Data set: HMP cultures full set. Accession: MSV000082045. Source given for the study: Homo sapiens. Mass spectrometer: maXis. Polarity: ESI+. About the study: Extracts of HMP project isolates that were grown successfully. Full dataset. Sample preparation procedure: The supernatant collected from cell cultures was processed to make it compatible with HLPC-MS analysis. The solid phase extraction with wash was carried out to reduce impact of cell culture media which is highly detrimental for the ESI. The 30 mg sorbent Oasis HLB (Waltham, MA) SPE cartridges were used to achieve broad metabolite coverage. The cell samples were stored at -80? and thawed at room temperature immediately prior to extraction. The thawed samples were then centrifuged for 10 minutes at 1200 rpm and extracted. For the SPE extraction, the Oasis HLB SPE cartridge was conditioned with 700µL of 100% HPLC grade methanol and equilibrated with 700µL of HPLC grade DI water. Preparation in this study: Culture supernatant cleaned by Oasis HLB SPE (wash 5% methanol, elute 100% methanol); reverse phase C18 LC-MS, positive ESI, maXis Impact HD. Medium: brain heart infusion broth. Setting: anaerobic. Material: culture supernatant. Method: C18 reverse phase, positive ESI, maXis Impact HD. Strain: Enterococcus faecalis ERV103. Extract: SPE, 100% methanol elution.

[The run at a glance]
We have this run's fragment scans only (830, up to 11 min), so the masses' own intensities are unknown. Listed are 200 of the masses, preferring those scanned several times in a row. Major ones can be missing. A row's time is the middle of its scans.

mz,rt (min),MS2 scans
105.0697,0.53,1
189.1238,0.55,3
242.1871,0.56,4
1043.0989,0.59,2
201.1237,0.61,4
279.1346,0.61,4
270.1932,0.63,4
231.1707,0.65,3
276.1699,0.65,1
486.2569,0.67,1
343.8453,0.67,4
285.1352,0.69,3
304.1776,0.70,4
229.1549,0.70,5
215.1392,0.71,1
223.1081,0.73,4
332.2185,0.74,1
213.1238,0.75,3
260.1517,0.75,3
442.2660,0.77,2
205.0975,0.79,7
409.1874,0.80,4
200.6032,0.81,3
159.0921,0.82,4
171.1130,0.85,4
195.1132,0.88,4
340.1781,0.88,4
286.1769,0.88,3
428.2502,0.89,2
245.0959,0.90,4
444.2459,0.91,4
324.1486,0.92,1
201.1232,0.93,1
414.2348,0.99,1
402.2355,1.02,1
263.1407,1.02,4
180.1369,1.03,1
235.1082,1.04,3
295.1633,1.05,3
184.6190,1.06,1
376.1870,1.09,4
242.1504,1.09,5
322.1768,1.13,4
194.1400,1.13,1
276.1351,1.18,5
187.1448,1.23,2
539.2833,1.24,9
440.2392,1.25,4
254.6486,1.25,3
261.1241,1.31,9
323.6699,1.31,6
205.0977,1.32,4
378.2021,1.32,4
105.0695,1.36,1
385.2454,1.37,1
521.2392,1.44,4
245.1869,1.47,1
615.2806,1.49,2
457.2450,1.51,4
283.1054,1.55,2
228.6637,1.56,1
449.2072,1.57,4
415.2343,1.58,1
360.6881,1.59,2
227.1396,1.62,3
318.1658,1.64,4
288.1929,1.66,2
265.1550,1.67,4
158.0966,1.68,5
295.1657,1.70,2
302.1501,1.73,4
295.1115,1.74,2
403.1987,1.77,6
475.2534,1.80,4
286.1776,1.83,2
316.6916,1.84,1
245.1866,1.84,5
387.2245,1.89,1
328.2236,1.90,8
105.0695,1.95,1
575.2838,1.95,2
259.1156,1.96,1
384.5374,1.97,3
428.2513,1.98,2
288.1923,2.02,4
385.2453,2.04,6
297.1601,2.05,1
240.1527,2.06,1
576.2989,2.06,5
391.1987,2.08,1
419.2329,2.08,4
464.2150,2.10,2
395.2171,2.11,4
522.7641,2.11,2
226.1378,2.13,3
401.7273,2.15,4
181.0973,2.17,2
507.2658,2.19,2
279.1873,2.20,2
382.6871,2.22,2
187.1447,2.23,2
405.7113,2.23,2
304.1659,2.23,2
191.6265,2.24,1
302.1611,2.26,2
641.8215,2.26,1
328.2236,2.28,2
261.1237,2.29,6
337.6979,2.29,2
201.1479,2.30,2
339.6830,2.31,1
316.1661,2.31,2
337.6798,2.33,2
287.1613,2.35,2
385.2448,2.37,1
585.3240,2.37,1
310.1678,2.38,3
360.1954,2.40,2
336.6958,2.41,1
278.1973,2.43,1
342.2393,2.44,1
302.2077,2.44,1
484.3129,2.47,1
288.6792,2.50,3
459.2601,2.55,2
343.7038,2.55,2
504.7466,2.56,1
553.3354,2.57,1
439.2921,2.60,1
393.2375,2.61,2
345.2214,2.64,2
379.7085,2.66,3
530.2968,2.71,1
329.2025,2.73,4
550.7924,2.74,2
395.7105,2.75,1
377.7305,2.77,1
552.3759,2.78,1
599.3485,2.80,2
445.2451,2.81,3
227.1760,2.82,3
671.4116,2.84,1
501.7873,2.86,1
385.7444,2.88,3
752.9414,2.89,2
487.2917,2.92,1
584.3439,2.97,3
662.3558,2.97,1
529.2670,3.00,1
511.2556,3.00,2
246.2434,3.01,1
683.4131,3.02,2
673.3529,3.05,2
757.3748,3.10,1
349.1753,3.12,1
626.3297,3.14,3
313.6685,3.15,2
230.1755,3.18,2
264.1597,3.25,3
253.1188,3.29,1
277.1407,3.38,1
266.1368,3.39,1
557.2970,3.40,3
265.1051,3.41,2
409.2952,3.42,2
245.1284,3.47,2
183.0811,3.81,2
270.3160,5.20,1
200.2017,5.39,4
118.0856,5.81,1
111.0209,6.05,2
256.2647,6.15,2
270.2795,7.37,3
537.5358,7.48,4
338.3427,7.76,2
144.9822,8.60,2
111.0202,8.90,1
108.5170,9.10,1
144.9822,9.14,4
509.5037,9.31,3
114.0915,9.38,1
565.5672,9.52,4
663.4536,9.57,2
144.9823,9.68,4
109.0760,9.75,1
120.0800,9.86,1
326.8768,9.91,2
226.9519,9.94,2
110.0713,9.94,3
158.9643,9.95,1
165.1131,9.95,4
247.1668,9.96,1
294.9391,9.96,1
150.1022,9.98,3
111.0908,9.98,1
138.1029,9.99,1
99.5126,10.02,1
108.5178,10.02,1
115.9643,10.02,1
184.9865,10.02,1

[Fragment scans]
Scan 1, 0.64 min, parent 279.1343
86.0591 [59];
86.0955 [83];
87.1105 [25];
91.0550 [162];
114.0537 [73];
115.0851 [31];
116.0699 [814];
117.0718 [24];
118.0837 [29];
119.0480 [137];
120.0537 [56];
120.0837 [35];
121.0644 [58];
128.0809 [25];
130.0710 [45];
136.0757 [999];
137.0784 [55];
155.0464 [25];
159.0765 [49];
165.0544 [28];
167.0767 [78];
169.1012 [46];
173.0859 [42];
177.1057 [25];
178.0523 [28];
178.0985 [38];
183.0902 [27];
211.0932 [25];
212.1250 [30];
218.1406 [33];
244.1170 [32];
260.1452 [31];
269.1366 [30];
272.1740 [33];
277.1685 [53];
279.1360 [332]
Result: Level 3: C14H18N2O4 | [M+H]+ | tyrosyl-proline or isomer | NC(Cc1ccc(O)cc1)C(=O)N1CCCC1C(=O)O. (Carboxylic acids and derivatives).
Assigned peaks:
279.1360 = precursor
136.0757 = C8H10NO+ (C6H9NO3 lost)
121.0644 = C8H9O+ (C6H10N2O3 lost)
119.0480 = C8H7O+ (C6H12N2O3 lost)
116.0699 = C5H10NO2+ (C9H9NO2 lost)
114.0537 = C5H8NO2+ (C9H11NO2 lost)
91.0550 = C7H7+ (C7H12N2O4 lost)
86.0955 = C5H12N+ (C9H7NO4 lost)

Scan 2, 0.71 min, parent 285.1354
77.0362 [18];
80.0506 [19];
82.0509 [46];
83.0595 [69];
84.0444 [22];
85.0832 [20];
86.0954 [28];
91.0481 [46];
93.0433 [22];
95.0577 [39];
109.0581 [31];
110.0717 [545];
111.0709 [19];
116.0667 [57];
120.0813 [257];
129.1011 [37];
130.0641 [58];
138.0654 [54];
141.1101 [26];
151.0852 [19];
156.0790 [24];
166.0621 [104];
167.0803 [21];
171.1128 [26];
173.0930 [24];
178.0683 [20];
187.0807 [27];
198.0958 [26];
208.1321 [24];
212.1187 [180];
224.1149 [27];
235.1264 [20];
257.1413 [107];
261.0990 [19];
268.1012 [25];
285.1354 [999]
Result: Tentatively CYCLO(-HIS-PHE), O=C1NC(Cc2cnc[nH]2)C(=O)NC1Cc1ccccc1 or a related isomer (C15H16N4O2, [M+H]+). Confidence 0.68. Likely class: Carboxylic acids and derivatives.
Assigned peaks:
285.1354 = precursor
138.0654 = C6H8N3O+ (C9H9NO lost)
130.0641 = C9H8N+ (C6H9N3O2 lost)
120.0813 = C8H10N+ (C7H7N3O2 lost)
110.0717 = C5H8N3+ (C10H9NO2 lost)
86.0954 = C5H12N+ (C10H5N3O2 lost)
84.0444 = C4H6NO+
83.0595 = C4H7N2+

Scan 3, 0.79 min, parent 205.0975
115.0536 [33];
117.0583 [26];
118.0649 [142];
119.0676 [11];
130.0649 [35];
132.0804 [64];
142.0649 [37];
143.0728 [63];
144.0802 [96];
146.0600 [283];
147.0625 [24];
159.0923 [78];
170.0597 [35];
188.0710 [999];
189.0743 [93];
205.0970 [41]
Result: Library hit: Tryptophan; C11H12N2O2; [M+H]+; NC(Cc1c[nH]c2ccccc12)C(=O)O. Ambiguous: O=C(O)CNCc1c[nH]c2ccccc12 fits too. Class: Organoheterocyclic compounds > Indoles and derivatives.
Assigned peaks:
205.0970 = precursor
188.0710 = C11H10NO2+ (NH3 lost)
170.0597 = C11H8NO+ (H2O + NH3 lost)
159.0923 = C10H11N2+ (CH2O2 lost)
146.0600 = C9H8NO+ (C2H5NO lost)
144.0802 = C10H10N+ (CH3NO2 lost)
142.0649 = C10H8N+ (CH5NO2 lost)
132.0804 = C9H10N+ (C2H3NO2 lost)
130.0649 = C9H8N+ (C2H5NO2 lost)
118.0649 = C8H8N+ (C3H5NO2 lost)
115.0536 = C9H7+ (C2H6N2O2 lost)

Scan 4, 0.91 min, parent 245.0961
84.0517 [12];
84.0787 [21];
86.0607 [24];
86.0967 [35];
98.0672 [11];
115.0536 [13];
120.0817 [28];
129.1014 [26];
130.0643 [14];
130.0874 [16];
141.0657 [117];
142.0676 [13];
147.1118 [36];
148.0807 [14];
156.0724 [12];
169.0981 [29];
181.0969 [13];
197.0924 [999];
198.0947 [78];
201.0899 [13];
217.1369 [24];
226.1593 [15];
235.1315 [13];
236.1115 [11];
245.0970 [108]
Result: Tentatively CSCCC1NC(=O)C2CC(O)CN2C1=O or a related isomer (C10H16N2O3S, [M+H]+). Confidence 0.61. Likely class: Carboxylic acids and derivatives.
Assigned peaks:
245.0970 = precursor
197.0924 = C9H13N2O3+ (CH4S lost)
141.0657 = C6H9N2O2+ (C4H8OS lost)

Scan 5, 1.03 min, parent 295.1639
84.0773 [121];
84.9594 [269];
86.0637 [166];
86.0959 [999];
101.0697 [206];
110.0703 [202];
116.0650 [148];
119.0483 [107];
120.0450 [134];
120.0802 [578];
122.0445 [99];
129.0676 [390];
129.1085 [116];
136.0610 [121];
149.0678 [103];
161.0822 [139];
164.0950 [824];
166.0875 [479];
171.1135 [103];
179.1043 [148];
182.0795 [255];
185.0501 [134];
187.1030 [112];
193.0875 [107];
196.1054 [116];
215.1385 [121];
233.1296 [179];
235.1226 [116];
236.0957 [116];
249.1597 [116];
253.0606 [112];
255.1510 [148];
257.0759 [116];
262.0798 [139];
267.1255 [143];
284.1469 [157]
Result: Tentatively H-Leu-Tyr-OH, CC(C)CC(N)C(=O)NC(Cc1ccc(O)cc1)C(=O)O or a related isomer (C15H22N2O4, [M+H]+). Confidence 0.53. Likely class: Carboxylic acids and derivatives. This scan alone may not settle the call.
Assigned peaks:
249.1597 = C14H21N2O2+ (CH2O2 lost)
233.1296 = C13H17N2O2+ (C2H6O2 lost)
215.1385 = C10H19N2O3+ (C5H4O lost)
193.0875 = C14H11N+•
182.0795 = C9H12NO3+ (C6H11NO lost)
171.1135 = C8H15N2O2+ (C7H8O2 lost)
164.0950 = C9H12N2O+•
161.0822 = C10H11NO+•
136.0610 = C4H10NO4+ (C11H13N lost)
122.0445 = C3H8NO4+ (C12H15N lost)
120.0802 = C8H10N+ (C7H13NO4 lost)
120.0450 = C7H6NO+ (C8H17NO3 lost)
119.0483 = C8H7O+ (C7H16N2O3 lost)
101.0697 = C4H9N2O+ (C11H14O3 lost)
86.0959 = C5H12N+
Structure candidates for C15H22N2O4 [M+H]+, most likely first:
H-Leu-Tyr-OH, CC(C)CC(N)C(=O)NC(Cc1ccc(O)cc1)C(=O)O: 28%
Ile-Tyr, CCC(C)C(N)C(=O)NC(Cc1ccc(O)cc1)C(=O)O: 9%
other: 63%

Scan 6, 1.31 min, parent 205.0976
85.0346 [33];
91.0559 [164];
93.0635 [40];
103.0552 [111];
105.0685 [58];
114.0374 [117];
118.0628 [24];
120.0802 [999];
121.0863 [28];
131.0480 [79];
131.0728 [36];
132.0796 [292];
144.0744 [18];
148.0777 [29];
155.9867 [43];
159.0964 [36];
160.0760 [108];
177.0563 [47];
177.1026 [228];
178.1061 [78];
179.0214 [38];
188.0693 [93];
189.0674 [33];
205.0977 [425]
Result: Tentatively O=C1CNC(=O)C(Cc2ccccc2)N1 or a related isomer (C11H12N2O2, [M+H]+). Confidence 0.56. Likely class: Carboxylic acids and derivatives.
Assigned peaks:
205.0977 = precursor
188.0693 = C11H10NO2+ (NH3 lost)
177.1026 = C10H13N2O+ (CO lost)
160.0760 = C10H10NO+ (CH3NO lost)
132.0796 = C9H10N+ (C2H3NO2 lost)
131.0480 = C9H7O+ (C2H6N2O lost)
120.0802 = C8H10N+ (C3H3NO2 lost)
105.0685 = C8H9+ (C3H4N2O2 lost)
103.0552 = C8H7+ (C3H6N2O2 lost)

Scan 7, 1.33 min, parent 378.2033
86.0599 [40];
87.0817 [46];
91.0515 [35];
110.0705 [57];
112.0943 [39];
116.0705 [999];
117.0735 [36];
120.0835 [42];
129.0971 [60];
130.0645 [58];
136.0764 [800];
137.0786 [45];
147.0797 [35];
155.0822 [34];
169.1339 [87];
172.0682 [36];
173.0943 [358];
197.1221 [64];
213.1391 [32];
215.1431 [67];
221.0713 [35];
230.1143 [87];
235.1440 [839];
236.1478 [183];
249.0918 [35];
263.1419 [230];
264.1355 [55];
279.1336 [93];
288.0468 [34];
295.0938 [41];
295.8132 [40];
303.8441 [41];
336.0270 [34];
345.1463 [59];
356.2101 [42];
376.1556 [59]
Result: Tentatively Tyr-Val-Pro, CC(C)C(NC(=O)C(N)Cc1ccc(O)cc1)C(=O)N1CCCC1C(=O)O or a related isomer (C19H27N3O5, [M+H]+). Confidence 0.67. Likely class: Carboxylic acids and derivatives.
Assigned peaks:
279.1336 = C14H19N2O4+ (C5H9NO lost)
263.1419 = C17H17N3+•
235.1440 = C13H19N2O2+ (C6H9NO3 lost)
215.1431 = C15H19O+ (C4H9N3O4 lost)
169.1339 = C9H17N2O+
136.0764 = C8H10NO+
130.0645 = C9H8N+
116.0705 = C5H10NO2+
110.0705 = C5H8N3+

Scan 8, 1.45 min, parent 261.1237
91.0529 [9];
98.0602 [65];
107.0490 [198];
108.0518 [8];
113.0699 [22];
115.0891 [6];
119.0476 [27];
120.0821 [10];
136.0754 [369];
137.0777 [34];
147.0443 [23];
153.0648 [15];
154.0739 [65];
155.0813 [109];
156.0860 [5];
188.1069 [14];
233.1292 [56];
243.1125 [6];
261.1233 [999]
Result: Tentative: cyclo(tyrosyl-prolyl) (C14H16N2O3, [M+H]+), c1(CC2N=C(O)C3CCCN3C2=O)ccc(O)cc1, or a close isomer. Compound class: Organic acids and derivatives / Carboxylic acids and derivatives.
Assigned peaks:
261.1233 = precursor
233.1292 = C13H17N2O2+ (CO lost)
188.1069 = C12H14NO+ (C2H3NO2 lost)
155.0813 = C7H11N2O2+ (C7H6O lost)
154.0739 = C7H10N2O2+•
153.0648 = C7H9N2O2+ (C7H8O lost)
147.0443 = C9H7O2+ (C5H10N2O lost)
136.0754 = C8H10NO+ (C6H7NO2 lost)
119.0476 = C8H7O+ (C6H10N2O2 lost)
113.0699 = C5H9N2O+ (C9H8O2 lost)
107.0490 = C7H7O+ (C7H10N2O2 lost)
98.0602 = C5H8NO+ (C9H9NO2 lost)
91.0529 = C7H7+ (C7H10N2O3 lost)

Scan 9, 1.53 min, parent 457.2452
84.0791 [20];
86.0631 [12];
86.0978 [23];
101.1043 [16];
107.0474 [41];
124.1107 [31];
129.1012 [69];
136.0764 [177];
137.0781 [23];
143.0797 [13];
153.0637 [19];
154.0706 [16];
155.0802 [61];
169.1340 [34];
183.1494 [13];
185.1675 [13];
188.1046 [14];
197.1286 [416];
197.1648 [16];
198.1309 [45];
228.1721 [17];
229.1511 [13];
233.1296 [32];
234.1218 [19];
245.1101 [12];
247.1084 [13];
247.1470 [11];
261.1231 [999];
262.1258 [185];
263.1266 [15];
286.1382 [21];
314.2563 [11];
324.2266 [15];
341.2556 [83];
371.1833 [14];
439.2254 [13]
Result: Tentatively Mabetailiamide, CC(C)C1NC(=O)C2CCCN2C(=O)C(Cc2ccc(O)cc2)NC(=O)C2CCCN2C1=O or a related isomer (C24H32N4O5, [M+H]+). Confidence 0.58. Likely class: Carboxylic acids and derivatives.
Assigned peaks:
341.2556 = C22H33N2O+ (C2N2O4 lost)
261.1231 = C14H17N2O3+ (C10H16N2O2 lost)
197.1286 = C10H17N2O2+
155.0802 = C7H11N2O2+
136.0764 = C8H10NO+
129.1012 = C6H13N2O+

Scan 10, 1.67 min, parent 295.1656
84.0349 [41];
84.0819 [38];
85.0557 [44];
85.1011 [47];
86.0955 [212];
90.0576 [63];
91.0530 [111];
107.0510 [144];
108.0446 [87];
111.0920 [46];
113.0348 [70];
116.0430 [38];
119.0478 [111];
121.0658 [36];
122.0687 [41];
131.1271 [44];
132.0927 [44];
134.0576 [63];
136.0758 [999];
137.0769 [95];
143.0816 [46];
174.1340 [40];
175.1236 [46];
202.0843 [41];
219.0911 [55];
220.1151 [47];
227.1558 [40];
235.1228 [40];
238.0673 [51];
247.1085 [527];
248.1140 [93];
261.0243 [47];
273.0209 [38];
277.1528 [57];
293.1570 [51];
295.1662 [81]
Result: [M+H]+ of C15H22N2O4; probably H-Tyr-Leu-OH, CC(C)CC(NC(=O)C(N)Cc1ccc(O)cc1)C(=O)O or a near isomer. Confidence 0.81. Likely class: Carboxylic acids and derivatives.
Assigned peaks:
295.1662 = precursor
277.1528 = C15H21N2O3+ (H2O lost)
247.1085 = C13H15N2O3+
202.0843 = C12H12NO2+
175.1236 = C11H15N2+ (C4H8O4 lost)
143.0816 = C6H11N2O2+ (C9H12O2 lost)
136.0758 = C8H10NO+ (C7H13NO3 lost)
119.0478 = C8H7O+ (C7H16N2O3 lost)
113.0348 = C4H5N2O2+ (C11H18O2 lost)
111.0920 = C6H11N2+ (C9H12O4 lost)
108.0446 = C6H6NO+ (C9H17NO3 lost)
91.0530 = C7H7+
86.0955 = C5H12N+
85.1011 = C6H13+

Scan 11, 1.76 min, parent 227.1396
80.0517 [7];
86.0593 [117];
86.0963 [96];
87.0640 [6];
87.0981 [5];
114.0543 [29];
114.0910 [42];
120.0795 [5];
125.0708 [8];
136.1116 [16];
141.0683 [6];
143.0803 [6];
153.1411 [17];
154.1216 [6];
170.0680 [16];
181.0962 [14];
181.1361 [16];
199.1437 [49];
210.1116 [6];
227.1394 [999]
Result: [M+H]+, C11H18N2O3, CC(C)CC1NC(=O)C2CC(O)CN2C1=O, cyclo(L-Leu-L-4-Hyp) [level 2] No standard was run, so an isomer is possible. Belongs to Carboxylic acids and derivatives.
Assigned peaks:
227.1394 = precursor
199.1437 = C10H19N2O2+ (CO lost)
143.0803 = C6H11N2O2+ (C5H8O lost)
136.1116 = C9H14N+ (C2H5NO3 lost)
114.0910 = C6H12NO+ (C5H7NO2 lost)
114.0543 = C5H8NO2+ (C6H11NO lost)
86.0963 = C5H12N+ (C6H7NO3 lost)
86.0593 = C4H8NO+ (C7H11NO2 lost)

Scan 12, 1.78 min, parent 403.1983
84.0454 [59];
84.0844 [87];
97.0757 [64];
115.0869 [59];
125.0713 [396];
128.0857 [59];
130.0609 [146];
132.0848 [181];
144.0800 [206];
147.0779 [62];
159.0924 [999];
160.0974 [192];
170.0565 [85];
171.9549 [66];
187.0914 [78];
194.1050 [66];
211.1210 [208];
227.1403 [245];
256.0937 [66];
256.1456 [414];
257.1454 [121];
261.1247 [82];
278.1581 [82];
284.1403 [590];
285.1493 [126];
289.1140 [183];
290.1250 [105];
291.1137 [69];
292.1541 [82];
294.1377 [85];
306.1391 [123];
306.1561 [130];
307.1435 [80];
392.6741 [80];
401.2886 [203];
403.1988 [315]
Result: Tentatively CC(O)C(NC(=O)C(Cc1c[nH]c2ccccc12)NC(=O)C1CCCN1)C(=O)O or a related isomer (C20H26N4O5, [M+H]+). Confidence 0.62. Likely class: Carboxylic acids and derivatives.
Assigned peaks:
403.1988 = precursor
307.1435 = C19H19N2O2+
306.1561 = C16H22N2O4+•
292.1541 = C16H22NO4+ (C4H5N3O lost)
291.1137 = C18H15N2O2+
290.1250 = C15H18N2O4+•
285.1493 = C18H21O3+ (C2H6N4O2 lost)
256.0937 = C10H14N3O5+ (C10H13N lost)
227.1403 = C14H17N3+•
211.1210 = C14H15N2+ (C6H12N2O5 lost)
170.0565 = C6H8N3O3+
159.0924 = C10H11N2+
144.0800 = C10H10N+
130.0609 = C4H8N3O2+
125.0713 = C6H9N2O+
115.0869 = C5H11N2O+
97.0757 = C5H9N2+
84.0454 = C4H6NO+

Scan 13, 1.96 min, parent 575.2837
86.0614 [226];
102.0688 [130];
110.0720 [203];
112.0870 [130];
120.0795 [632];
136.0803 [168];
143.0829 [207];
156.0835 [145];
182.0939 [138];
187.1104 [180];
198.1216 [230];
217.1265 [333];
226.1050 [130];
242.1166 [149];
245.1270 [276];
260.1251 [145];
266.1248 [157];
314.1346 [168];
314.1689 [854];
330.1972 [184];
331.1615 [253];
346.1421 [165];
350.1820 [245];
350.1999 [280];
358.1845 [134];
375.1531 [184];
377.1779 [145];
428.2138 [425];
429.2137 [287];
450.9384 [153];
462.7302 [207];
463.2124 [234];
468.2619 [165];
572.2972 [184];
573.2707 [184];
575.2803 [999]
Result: Tentatively NC(=O)CCC(NC(=O)C1CCCN1C(=O)C1CCCN1C(=O)C(N)Cc1ccccc1)C(=O)NC(CO)C(=O)O or a related isomer (C27H38N6O8, [M+H]+). Confidence 0.65. Likely class: Polypeptides. This scan alone may not settle the call.
Assigned peaks:
575.2803 = precursor
468.2619 = C25H34N5O4+ (C2H5NO4 lost)
463.2124 = C26H29N3O5+•
429.2137 = C22H29N4O5+ (C5H10N2O3 lost)
377.1779 = C13H25N6O7+ (C14H14O lost)
375.1531 = C19H23N2O6+
350.1999 = C13H28N5O6+
346.1421 = C19H22O6+•
331.1615 = C13H23N4O6+
314.1689 = C14H24N3O5+
314.1346 = C13H20N3O6+
266.1248 = C11H16N5O3+
245.1270 = C14H17N2O2+
242.1166 = C15H16NO2+
187.1104 = C13H15O+
182.0939 = C10H14O3+•
120.0795 = C8H10N+
112.0870 = C5H10N3+

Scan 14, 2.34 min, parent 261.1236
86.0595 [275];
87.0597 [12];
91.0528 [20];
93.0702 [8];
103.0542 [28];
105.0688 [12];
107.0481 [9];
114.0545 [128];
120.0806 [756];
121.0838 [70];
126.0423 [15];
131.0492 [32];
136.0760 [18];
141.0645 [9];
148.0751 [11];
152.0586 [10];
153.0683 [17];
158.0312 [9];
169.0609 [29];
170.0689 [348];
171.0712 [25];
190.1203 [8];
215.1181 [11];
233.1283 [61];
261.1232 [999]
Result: Level 3: C14H16N2O3 | [M+H]+ | cyclo(Phe-4-Hyp) or isomer | O=C1NC(Cc2ccccc2)C(=O)N2CC(O)CC12. Belongs to Organic acids and derivatives > Carboxylic acids and derivatives.
Assigned peaks:
261.1232 = precursor
233.1283 = C13H17N2O2+ (CO lost)
215.1181 = C13H15N2O+ (CH2O2 lost)
170.0689 = C7H10N2O3+•
131.0492 = C9H7O+ (C5H10N2O2 lost)
120.0806 = C8H10N+ (C6H7NO3 lost)
114.0545 = C5H8NO2+ (C9H9NO lost)
103.0542 = C8H7+ (C6H10N2O3 lost)

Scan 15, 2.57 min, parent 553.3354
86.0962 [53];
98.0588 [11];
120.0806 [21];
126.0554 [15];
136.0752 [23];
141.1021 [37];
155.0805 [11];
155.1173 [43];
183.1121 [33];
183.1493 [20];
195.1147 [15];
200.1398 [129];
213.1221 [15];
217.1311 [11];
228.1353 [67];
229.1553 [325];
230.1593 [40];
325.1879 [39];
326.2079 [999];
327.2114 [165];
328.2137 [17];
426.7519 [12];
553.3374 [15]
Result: Tentatively CCC(C)C(NC(=O)C(N)CC(N)=O)C(=O)N1CCCC1C(=O)N1CCCC1C(=O)NC(CC(C)C)C(=O)O or a related isomer (C26H44N6O7, [M+H]+). Confidence 0.52. Likely class: Polypeptides.
Assigned peaks:
553.3374 = precursor
229.1553 = C11H21N2O3+
200.1398 = C9H18N3O2+
155.1173 = C8H15N2O+
86.0962 = C5H12N+

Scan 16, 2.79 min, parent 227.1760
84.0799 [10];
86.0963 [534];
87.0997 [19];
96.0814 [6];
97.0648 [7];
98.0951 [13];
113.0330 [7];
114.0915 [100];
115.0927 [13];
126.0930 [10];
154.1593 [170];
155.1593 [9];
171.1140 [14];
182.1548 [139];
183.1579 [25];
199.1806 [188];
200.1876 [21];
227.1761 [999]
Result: Tentatively Cyclo(L-leucyl-leucyl), CC(C)CC1NC(=O)C(CC(C)C)NC1=O or a related isomer (C12H22N2O2, [M+H]+). Confidence 0.51. Likely class: Carboxylic acids and derivatives.
Assigned peaks:
227.1761 = precursor
199.1806 = C11H23N2O+ (CO lost)
182.1548 = C11H20NO+ (CH3NO lost)
154.1593 = C10H20N+ (C2H3NO2 lost)
114.0915 = C6H12NO+ (C6H11NO lost)
86.0963 = C5H12N+ (C7H11NO2 lost)

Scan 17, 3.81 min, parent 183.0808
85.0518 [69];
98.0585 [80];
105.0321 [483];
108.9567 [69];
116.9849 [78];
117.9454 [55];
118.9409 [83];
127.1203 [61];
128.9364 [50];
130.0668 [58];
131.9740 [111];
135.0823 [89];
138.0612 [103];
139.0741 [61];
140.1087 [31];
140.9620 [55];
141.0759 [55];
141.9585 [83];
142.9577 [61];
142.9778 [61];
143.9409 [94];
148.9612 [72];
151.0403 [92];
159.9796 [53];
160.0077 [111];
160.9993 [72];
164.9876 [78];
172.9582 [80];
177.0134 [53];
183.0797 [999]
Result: Tentatively Benzophenone, O=C(c1ccccc1)c1ccccc1 (C13H10O, [M+H]+).

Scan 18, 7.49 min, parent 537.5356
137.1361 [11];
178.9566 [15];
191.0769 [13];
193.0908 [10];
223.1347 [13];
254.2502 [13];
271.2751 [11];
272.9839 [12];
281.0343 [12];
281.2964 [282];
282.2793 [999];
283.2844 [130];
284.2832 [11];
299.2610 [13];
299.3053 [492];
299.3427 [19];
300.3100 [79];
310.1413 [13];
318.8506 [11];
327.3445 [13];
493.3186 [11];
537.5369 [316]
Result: Tentatively N-[2-(hexadecanoylamino)ethyl]hexadecanamide, CCCCCCCCCCCCCCCC(=O)NCCNC(=O)CCCCCCCCCCCCCCC or a related isomer (C34H68N2O2, [M+H]+). Confidence 0.68. Likely class: Fatty Acyls.
Assigned peaks:
537.5369 = precursor
299.3053 = C18H39N2O+
282.2793 = C18H36NO+
281.2964 = C18H37N2+

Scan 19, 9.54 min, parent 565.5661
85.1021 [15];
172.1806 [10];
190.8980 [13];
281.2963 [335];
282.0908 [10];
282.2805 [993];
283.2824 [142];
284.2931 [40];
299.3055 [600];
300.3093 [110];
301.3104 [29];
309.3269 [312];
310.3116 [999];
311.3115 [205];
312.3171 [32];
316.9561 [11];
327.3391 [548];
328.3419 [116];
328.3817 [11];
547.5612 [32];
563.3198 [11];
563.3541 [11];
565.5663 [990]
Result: [M+H]+ of C36H72N2O2; probably N-[2-(hexadecanoylamino)ethyl]octadecanamide, CCCCCCCCCCCCCCCCCC(=O)NCCNC(=O)CCCCCCCCCCCCCCC or a near isomer. Confidence 0.74. Likely class: Fatty Acyls. This scan alone may not settle the call.
Assigned peaks:
565.5663 = precursor
310.3116 = C20H40NO+
309.3269 = C20H41N2+
299.3055 = C18H39N2O+
282.2805 = C18H36NO+
281.2963 = C18H37N2+

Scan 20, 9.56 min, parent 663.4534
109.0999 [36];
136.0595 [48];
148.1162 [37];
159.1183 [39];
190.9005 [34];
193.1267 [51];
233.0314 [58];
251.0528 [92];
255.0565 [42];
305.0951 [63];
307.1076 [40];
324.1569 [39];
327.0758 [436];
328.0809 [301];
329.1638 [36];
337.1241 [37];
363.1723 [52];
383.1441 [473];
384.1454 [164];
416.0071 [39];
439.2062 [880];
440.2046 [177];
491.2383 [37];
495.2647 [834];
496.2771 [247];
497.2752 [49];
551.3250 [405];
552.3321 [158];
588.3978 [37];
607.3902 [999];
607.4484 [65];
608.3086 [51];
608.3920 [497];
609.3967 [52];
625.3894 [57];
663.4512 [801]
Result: Likely Tris(2,4-di-tert-butylphenyl)phosphate, CC(C)(C)c1ccc(OP(=O)(Oc2ccc(C(C)(C)C)cc2C(C)(C)C)Oc2ccc(C(C)(C)C)cc2C(C)(C)C)c(C(C)(C)C)c1 (C42H63O4P, [M+H]+). Confidence 0.78. Likely class: Organic phosphoric acids and derivatives.
Assigned peaks:
663.4512 = precursor
607.3902 = C38H56O4P+ (C4H8 lost)
552.3321 = C34H49O4P+•
551.3250 = C34H48O4P+ (C8H16 lost)
495.2647 = C30H40O4P+ (C12H24 lost)
327.0758 = C18H16O4P+
307.1076 = C16H20O4P+
Structure candidates for C42H63O4P [M+H]+, most likely first:
Tris(2,4-di-tert-butylphenyl)phosphate, CC(C)(C)c1ccc(OP(=O)(Oc2ccc(C(C)(C)C)cc2C(C)(C)C)Oc2ccc(C(C)(C)C)cc2C(C)(C)C)c(C(C)(C)C)c1: 78%
other: 22%

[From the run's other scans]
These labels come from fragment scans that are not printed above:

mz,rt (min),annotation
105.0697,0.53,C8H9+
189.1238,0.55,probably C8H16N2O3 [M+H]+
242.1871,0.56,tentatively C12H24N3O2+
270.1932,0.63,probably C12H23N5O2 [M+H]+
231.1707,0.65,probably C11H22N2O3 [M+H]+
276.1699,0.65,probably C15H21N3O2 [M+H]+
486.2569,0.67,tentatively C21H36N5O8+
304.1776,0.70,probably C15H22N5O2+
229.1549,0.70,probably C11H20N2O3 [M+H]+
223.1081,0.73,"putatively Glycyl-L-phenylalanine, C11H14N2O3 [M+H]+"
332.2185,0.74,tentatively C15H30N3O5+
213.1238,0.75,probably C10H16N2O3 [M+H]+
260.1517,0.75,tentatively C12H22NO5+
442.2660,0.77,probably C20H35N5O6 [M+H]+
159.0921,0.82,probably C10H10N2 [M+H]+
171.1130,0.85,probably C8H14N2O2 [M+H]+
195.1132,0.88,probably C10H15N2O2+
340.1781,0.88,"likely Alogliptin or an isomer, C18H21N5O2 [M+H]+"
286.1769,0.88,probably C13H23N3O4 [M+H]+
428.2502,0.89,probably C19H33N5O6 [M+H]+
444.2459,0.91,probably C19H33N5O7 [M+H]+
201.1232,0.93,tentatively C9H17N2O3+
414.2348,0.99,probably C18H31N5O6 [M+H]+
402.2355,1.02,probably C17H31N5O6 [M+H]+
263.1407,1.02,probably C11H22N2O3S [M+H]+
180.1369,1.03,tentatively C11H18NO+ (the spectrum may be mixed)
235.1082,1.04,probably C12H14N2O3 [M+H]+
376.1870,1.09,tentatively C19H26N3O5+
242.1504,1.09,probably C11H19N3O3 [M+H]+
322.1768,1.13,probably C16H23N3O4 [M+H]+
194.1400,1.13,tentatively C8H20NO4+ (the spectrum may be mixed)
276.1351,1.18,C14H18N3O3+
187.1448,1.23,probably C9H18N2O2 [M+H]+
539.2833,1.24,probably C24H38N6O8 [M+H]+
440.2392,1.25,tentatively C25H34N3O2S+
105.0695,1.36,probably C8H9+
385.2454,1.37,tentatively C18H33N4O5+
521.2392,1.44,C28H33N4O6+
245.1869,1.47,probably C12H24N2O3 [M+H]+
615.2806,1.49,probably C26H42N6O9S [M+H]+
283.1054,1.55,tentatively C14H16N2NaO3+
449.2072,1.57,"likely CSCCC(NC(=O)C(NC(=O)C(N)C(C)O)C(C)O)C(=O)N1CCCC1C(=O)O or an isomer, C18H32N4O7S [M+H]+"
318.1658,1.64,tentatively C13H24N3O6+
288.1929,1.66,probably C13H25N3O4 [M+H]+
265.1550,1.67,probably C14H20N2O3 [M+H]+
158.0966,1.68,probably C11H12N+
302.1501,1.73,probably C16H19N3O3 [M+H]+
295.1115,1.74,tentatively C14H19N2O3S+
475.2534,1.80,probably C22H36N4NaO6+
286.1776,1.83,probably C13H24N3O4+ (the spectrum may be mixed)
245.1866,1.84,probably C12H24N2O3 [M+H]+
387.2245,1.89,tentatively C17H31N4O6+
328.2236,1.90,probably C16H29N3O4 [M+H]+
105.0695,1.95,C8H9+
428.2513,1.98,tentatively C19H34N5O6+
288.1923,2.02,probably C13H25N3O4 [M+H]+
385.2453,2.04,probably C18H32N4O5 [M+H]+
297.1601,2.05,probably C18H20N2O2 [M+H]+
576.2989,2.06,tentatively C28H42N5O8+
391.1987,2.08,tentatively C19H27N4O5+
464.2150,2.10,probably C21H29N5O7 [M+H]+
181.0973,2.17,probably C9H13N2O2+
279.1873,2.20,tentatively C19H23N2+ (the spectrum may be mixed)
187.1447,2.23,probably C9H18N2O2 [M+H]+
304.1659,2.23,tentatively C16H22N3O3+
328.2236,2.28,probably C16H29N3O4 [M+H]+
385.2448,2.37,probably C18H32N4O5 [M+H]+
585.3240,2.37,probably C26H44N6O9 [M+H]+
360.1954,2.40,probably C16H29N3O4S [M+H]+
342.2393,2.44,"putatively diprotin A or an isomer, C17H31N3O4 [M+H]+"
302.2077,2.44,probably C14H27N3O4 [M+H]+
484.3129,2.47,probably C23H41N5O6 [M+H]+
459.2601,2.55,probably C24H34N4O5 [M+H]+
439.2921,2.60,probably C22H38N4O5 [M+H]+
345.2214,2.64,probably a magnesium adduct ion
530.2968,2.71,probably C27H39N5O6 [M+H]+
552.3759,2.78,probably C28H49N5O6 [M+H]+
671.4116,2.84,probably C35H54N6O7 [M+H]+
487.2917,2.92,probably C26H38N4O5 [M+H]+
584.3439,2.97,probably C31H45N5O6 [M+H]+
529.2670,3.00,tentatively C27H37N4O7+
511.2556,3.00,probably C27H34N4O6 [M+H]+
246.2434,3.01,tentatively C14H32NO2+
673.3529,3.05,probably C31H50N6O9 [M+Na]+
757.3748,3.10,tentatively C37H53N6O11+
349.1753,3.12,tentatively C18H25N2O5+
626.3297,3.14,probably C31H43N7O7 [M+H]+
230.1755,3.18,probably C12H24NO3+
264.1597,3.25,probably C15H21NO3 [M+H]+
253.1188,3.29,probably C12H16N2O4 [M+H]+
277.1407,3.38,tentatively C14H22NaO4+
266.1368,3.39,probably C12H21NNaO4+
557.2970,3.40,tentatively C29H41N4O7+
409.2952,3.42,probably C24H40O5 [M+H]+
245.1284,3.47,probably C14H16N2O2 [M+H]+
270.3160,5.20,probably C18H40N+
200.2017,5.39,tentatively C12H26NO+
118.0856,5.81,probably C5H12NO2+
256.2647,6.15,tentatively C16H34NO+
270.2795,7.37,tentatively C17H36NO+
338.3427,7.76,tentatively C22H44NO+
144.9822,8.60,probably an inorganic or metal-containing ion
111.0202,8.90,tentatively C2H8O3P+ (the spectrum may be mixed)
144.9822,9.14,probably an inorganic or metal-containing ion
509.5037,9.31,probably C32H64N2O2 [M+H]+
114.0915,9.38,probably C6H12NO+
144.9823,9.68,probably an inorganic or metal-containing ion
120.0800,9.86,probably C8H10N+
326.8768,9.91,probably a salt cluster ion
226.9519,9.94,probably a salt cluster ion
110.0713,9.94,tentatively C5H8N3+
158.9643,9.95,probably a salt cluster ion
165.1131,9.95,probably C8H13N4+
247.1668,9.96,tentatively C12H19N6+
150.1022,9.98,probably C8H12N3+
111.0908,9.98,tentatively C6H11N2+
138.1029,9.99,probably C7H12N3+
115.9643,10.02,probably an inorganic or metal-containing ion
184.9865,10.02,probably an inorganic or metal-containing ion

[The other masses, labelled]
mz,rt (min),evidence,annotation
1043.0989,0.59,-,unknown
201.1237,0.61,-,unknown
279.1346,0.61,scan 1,"tentatively tyrosyl-proline or an isomer, C14H18N2O4 [M+H]+"
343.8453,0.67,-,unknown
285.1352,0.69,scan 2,"tentatively CYCLO(-HIS-PHE) or an isomer, C15H16N4O2 [M+H]+"
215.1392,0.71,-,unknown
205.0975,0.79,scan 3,"putatively Tryptophan or an isomer, C11H12N2O2 [M+H]+"
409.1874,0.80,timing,probably [2M+H]+ of the molecule that gives 205.0975 (putatively Tryptophan or an isomer)
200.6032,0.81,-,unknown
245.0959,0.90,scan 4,"tentatively CSCCC1NC(=O)C2CC(O)CN2C1=O or an isomer, C10H16N2O3S [M+H]+"
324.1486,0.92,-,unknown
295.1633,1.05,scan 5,"tentatively H-Leu-Tyr-OH or an isomer, C15H22N2O4 [M+H]+"
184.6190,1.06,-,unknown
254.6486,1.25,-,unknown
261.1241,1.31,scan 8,"tentatively cyclo(tyrosyl-prolyl) or an isomer, C14H16N2O3 [M+H]+"
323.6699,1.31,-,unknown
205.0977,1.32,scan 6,"tentatively O=C1CNC(=O)C(Cc2ccccc2)N1 or an isomer, C11H12N2O2 [M+H]+"
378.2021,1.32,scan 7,"tentatively Tyr-Val-Pro or an isomer, C19H27N3O5 [M+H]+"
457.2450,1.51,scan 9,"tentatively Mabetailiamide or an isomer, C24H32N4O5 [M+H]+"
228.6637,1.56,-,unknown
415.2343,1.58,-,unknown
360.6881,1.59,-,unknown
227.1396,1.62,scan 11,"putatively cyclo(L-Leu-L-4-Hyp) or an isomer, C11H18N2O3 [M+H]+"
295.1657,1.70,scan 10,"likely H-Tyr-Leu-OH or an isomer, C15H22N2O4 [M+H]+"
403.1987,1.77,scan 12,"tentatively CC(O)C(NC(=O)C(Cc1c[nH]c2ccccc12)NC(=O)C1CCCN1)C(=O)O or an isomer, C20H26N4O5 [M+H]+"
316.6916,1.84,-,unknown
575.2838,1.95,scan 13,"tentatively NC(=O)CCC(NC(=O)C1CCCN1C(=O)C1CCCN1C(=O)C(N)Cc1ccccc1)C(=O)NC(CO)C(=O)O or an isomer, C27H38N6O8 [M+H]+"
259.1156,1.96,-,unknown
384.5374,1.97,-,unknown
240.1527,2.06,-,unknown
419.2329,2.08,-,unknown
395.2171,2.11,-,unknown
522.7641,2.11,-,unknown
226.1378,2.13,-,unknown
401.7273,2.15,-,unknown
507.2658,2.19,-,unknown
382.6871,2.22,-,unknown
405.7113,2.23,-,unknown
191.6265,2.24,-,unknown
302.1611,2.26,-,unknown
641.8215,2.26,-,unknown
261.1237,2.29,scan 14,"tentatively cyclo(Phe-4-Hyp) or an isomer, C14H16N2O3 [M+H]+"
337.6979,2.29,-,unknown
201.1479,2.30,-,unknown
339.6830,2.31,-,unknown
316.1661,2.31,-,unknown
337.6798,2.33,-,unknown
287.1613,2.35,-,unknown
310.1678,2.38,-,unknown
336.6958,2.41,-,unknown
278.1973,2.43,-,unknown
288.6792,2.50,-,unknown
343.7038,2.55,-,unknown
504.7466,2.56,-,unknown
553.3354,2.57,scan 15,"tentatively CCC(C)C(NC(=O)C(N)CC(N)=O)C(=O)N1CCCC1C(=O)N1CCCC1C(=O)NC(CC(C)C)C(=O)O or an isomer, C26H44N6O7 [M+H]+"
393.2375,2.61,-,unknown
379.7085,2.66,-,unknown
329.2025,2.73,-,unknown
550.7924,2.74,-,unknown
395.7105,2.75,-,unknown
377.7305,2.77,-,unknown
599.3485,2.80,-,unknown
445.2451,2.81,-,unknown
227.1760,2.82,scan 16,"tentatively Cyclo(L-leucyl-leucyl) or an isomer, C12H22N2O2 [M+H]+"
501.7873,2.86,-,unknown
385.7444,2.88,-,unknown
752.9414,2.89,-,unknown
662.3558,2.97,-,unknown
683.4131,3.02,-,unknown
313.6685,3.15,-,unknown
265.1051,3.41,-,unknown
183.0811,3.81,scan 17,"tentatively Benzophenone, C13H10O [M+H]+, usually a lab contaminant"
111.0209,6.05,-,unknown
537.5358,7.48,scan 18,"tentatively N-[2-(hexadecanoylamino)ethyl]hexadecanamide or an isomer, C34H68N2O2 [M+H]+, usually a lab contaminant"
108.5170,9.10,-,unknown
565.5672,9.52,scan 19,"likely N-[2-(hexadecanoylamino)ethyl]octadecanamide or an isomer, C36H72N2O2 [M+H]+, usually a lab contaminant"
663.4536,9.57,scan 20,"likely Tris(2,4-di-tert-butylphenyl)phosphate, C42H63O4P [M+H]+, usually a lab contaminant"
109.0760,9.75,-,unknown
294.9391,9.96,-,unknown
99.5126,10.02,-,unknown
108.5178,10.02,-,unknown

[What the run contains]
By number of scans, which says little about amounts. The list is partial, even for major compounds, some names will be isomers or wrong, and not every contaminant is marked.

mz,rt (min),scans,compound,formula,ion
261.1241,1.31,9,tentatively cyclo(tyrosyl-prolyl) or an isomer,C14H16N2O3,[M+H]+
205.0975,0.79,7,putatively Tryptophan or an isomer,C11H12N2O2,[M+H]+
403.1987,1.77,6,tentatively CC(O)C(NC(=O)C(Cc1c[nH]c2ccccc12)NC(=O)C1CCCN1)C(=O)O or an isomer,C20H26N4O5,[M+H]+
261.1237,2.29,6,tentatively cyclo(Phe-4-Hyp) or an isomer,C14H16N2O3,[M+H]+
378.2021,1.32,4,tentatively Tyr-Val-Pro or an isomer,C19H27N3O5,[M+H]+
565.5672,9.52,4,"likely N-[2-(hexadecanoylamino)ethyl]octadecanamide or an isomer, usually a lab contaminant",C36H72N2O2,[M+H]+
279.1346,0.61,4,tentatively tyrosyl-proline or an isomer,C14H18N2O4,[M+H]+
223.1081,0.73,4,putatively Glycyl-L-phenylalanine,C11H14N2O3,[M+H]+
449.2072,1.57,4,likely CSCCC(NC(=O)C(NC(=O)C(N)C(C)O)C(C)O)C(=O)N1CCCC1C(=O)O or an isomer,C18H32N4O7S,[M+H]+
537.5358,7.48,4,"tentatively N-[2-(hexadecanoylamino)ethyl]hexadecanamide or an isomer, usually a lab contaminant",C34H68N2O2,[M+H]+
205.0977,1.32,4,tentatively O=C1CNC(=O)C(Cc2ccccc2)N1 or an isomer,C11H12N2O2,[M+H]+
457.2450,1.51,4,tentatively Mabetailiamide or an isomer,C24H32N4O5,[M+H]+
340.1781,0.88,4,likely Alogliptin or an isomer,C18H21N5O2,[M+H]+
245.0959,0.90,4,tentatively CSCCC1NC(=O)C2CC(O)CN2C1=O or an isomer,C10H16N2O3S,[M+H]+
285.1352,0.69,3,tentatively CYCLO(-HIS-PHE) or an isomer,C15H16N4O2,[M+H]+
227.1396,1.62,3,putatively cyclo(L-Leu-L-4-Hyp) or an isomer,C11H18N2O3,[M+H]+
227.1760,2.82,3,tentatively Cyclo(L-leucyl-leucyl) or an isomer,C12H22N2O2,[M+H]+
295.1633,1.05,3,tentatively H-Leu-Tyr-OH or an isomer,C15H22N2O4,[M+H]+
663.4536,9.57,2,"likely Tris(2,4-di-tert-butylphenyl)phosphate, usually a lab contaminant",C42H63O4P,[M+H]+
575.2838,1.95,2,tentatively NC(=O)CCC(NC(=O)C1CCCN1C(=O)C1CCCN1C(=O)C(N)Cc1ccccc1)C(=O)NC(CO)C(=O)O or an isomer,C27H38N6O8,[M+H]+
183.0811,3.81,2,"tentatively Benzophenone, usually a lab contaminant",C13H10O,[M+H]+
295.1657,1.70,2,likely H-Tyr-Leu-OH or an isomer,C15H22N2O4,[M+H]+
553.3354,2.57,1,tentatively CCC(C)C(NC(=O)C(N)CC(N)=O)C(=O)N1CCCC1C(=O)N1CCCC1C(=O)NC(CC(C)C)C(=O)O or an isomer,C26H44N6O7,[M+H]+
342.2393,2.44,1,putatively diprotin A or an isomer,C17H31N3O4,[M+H]+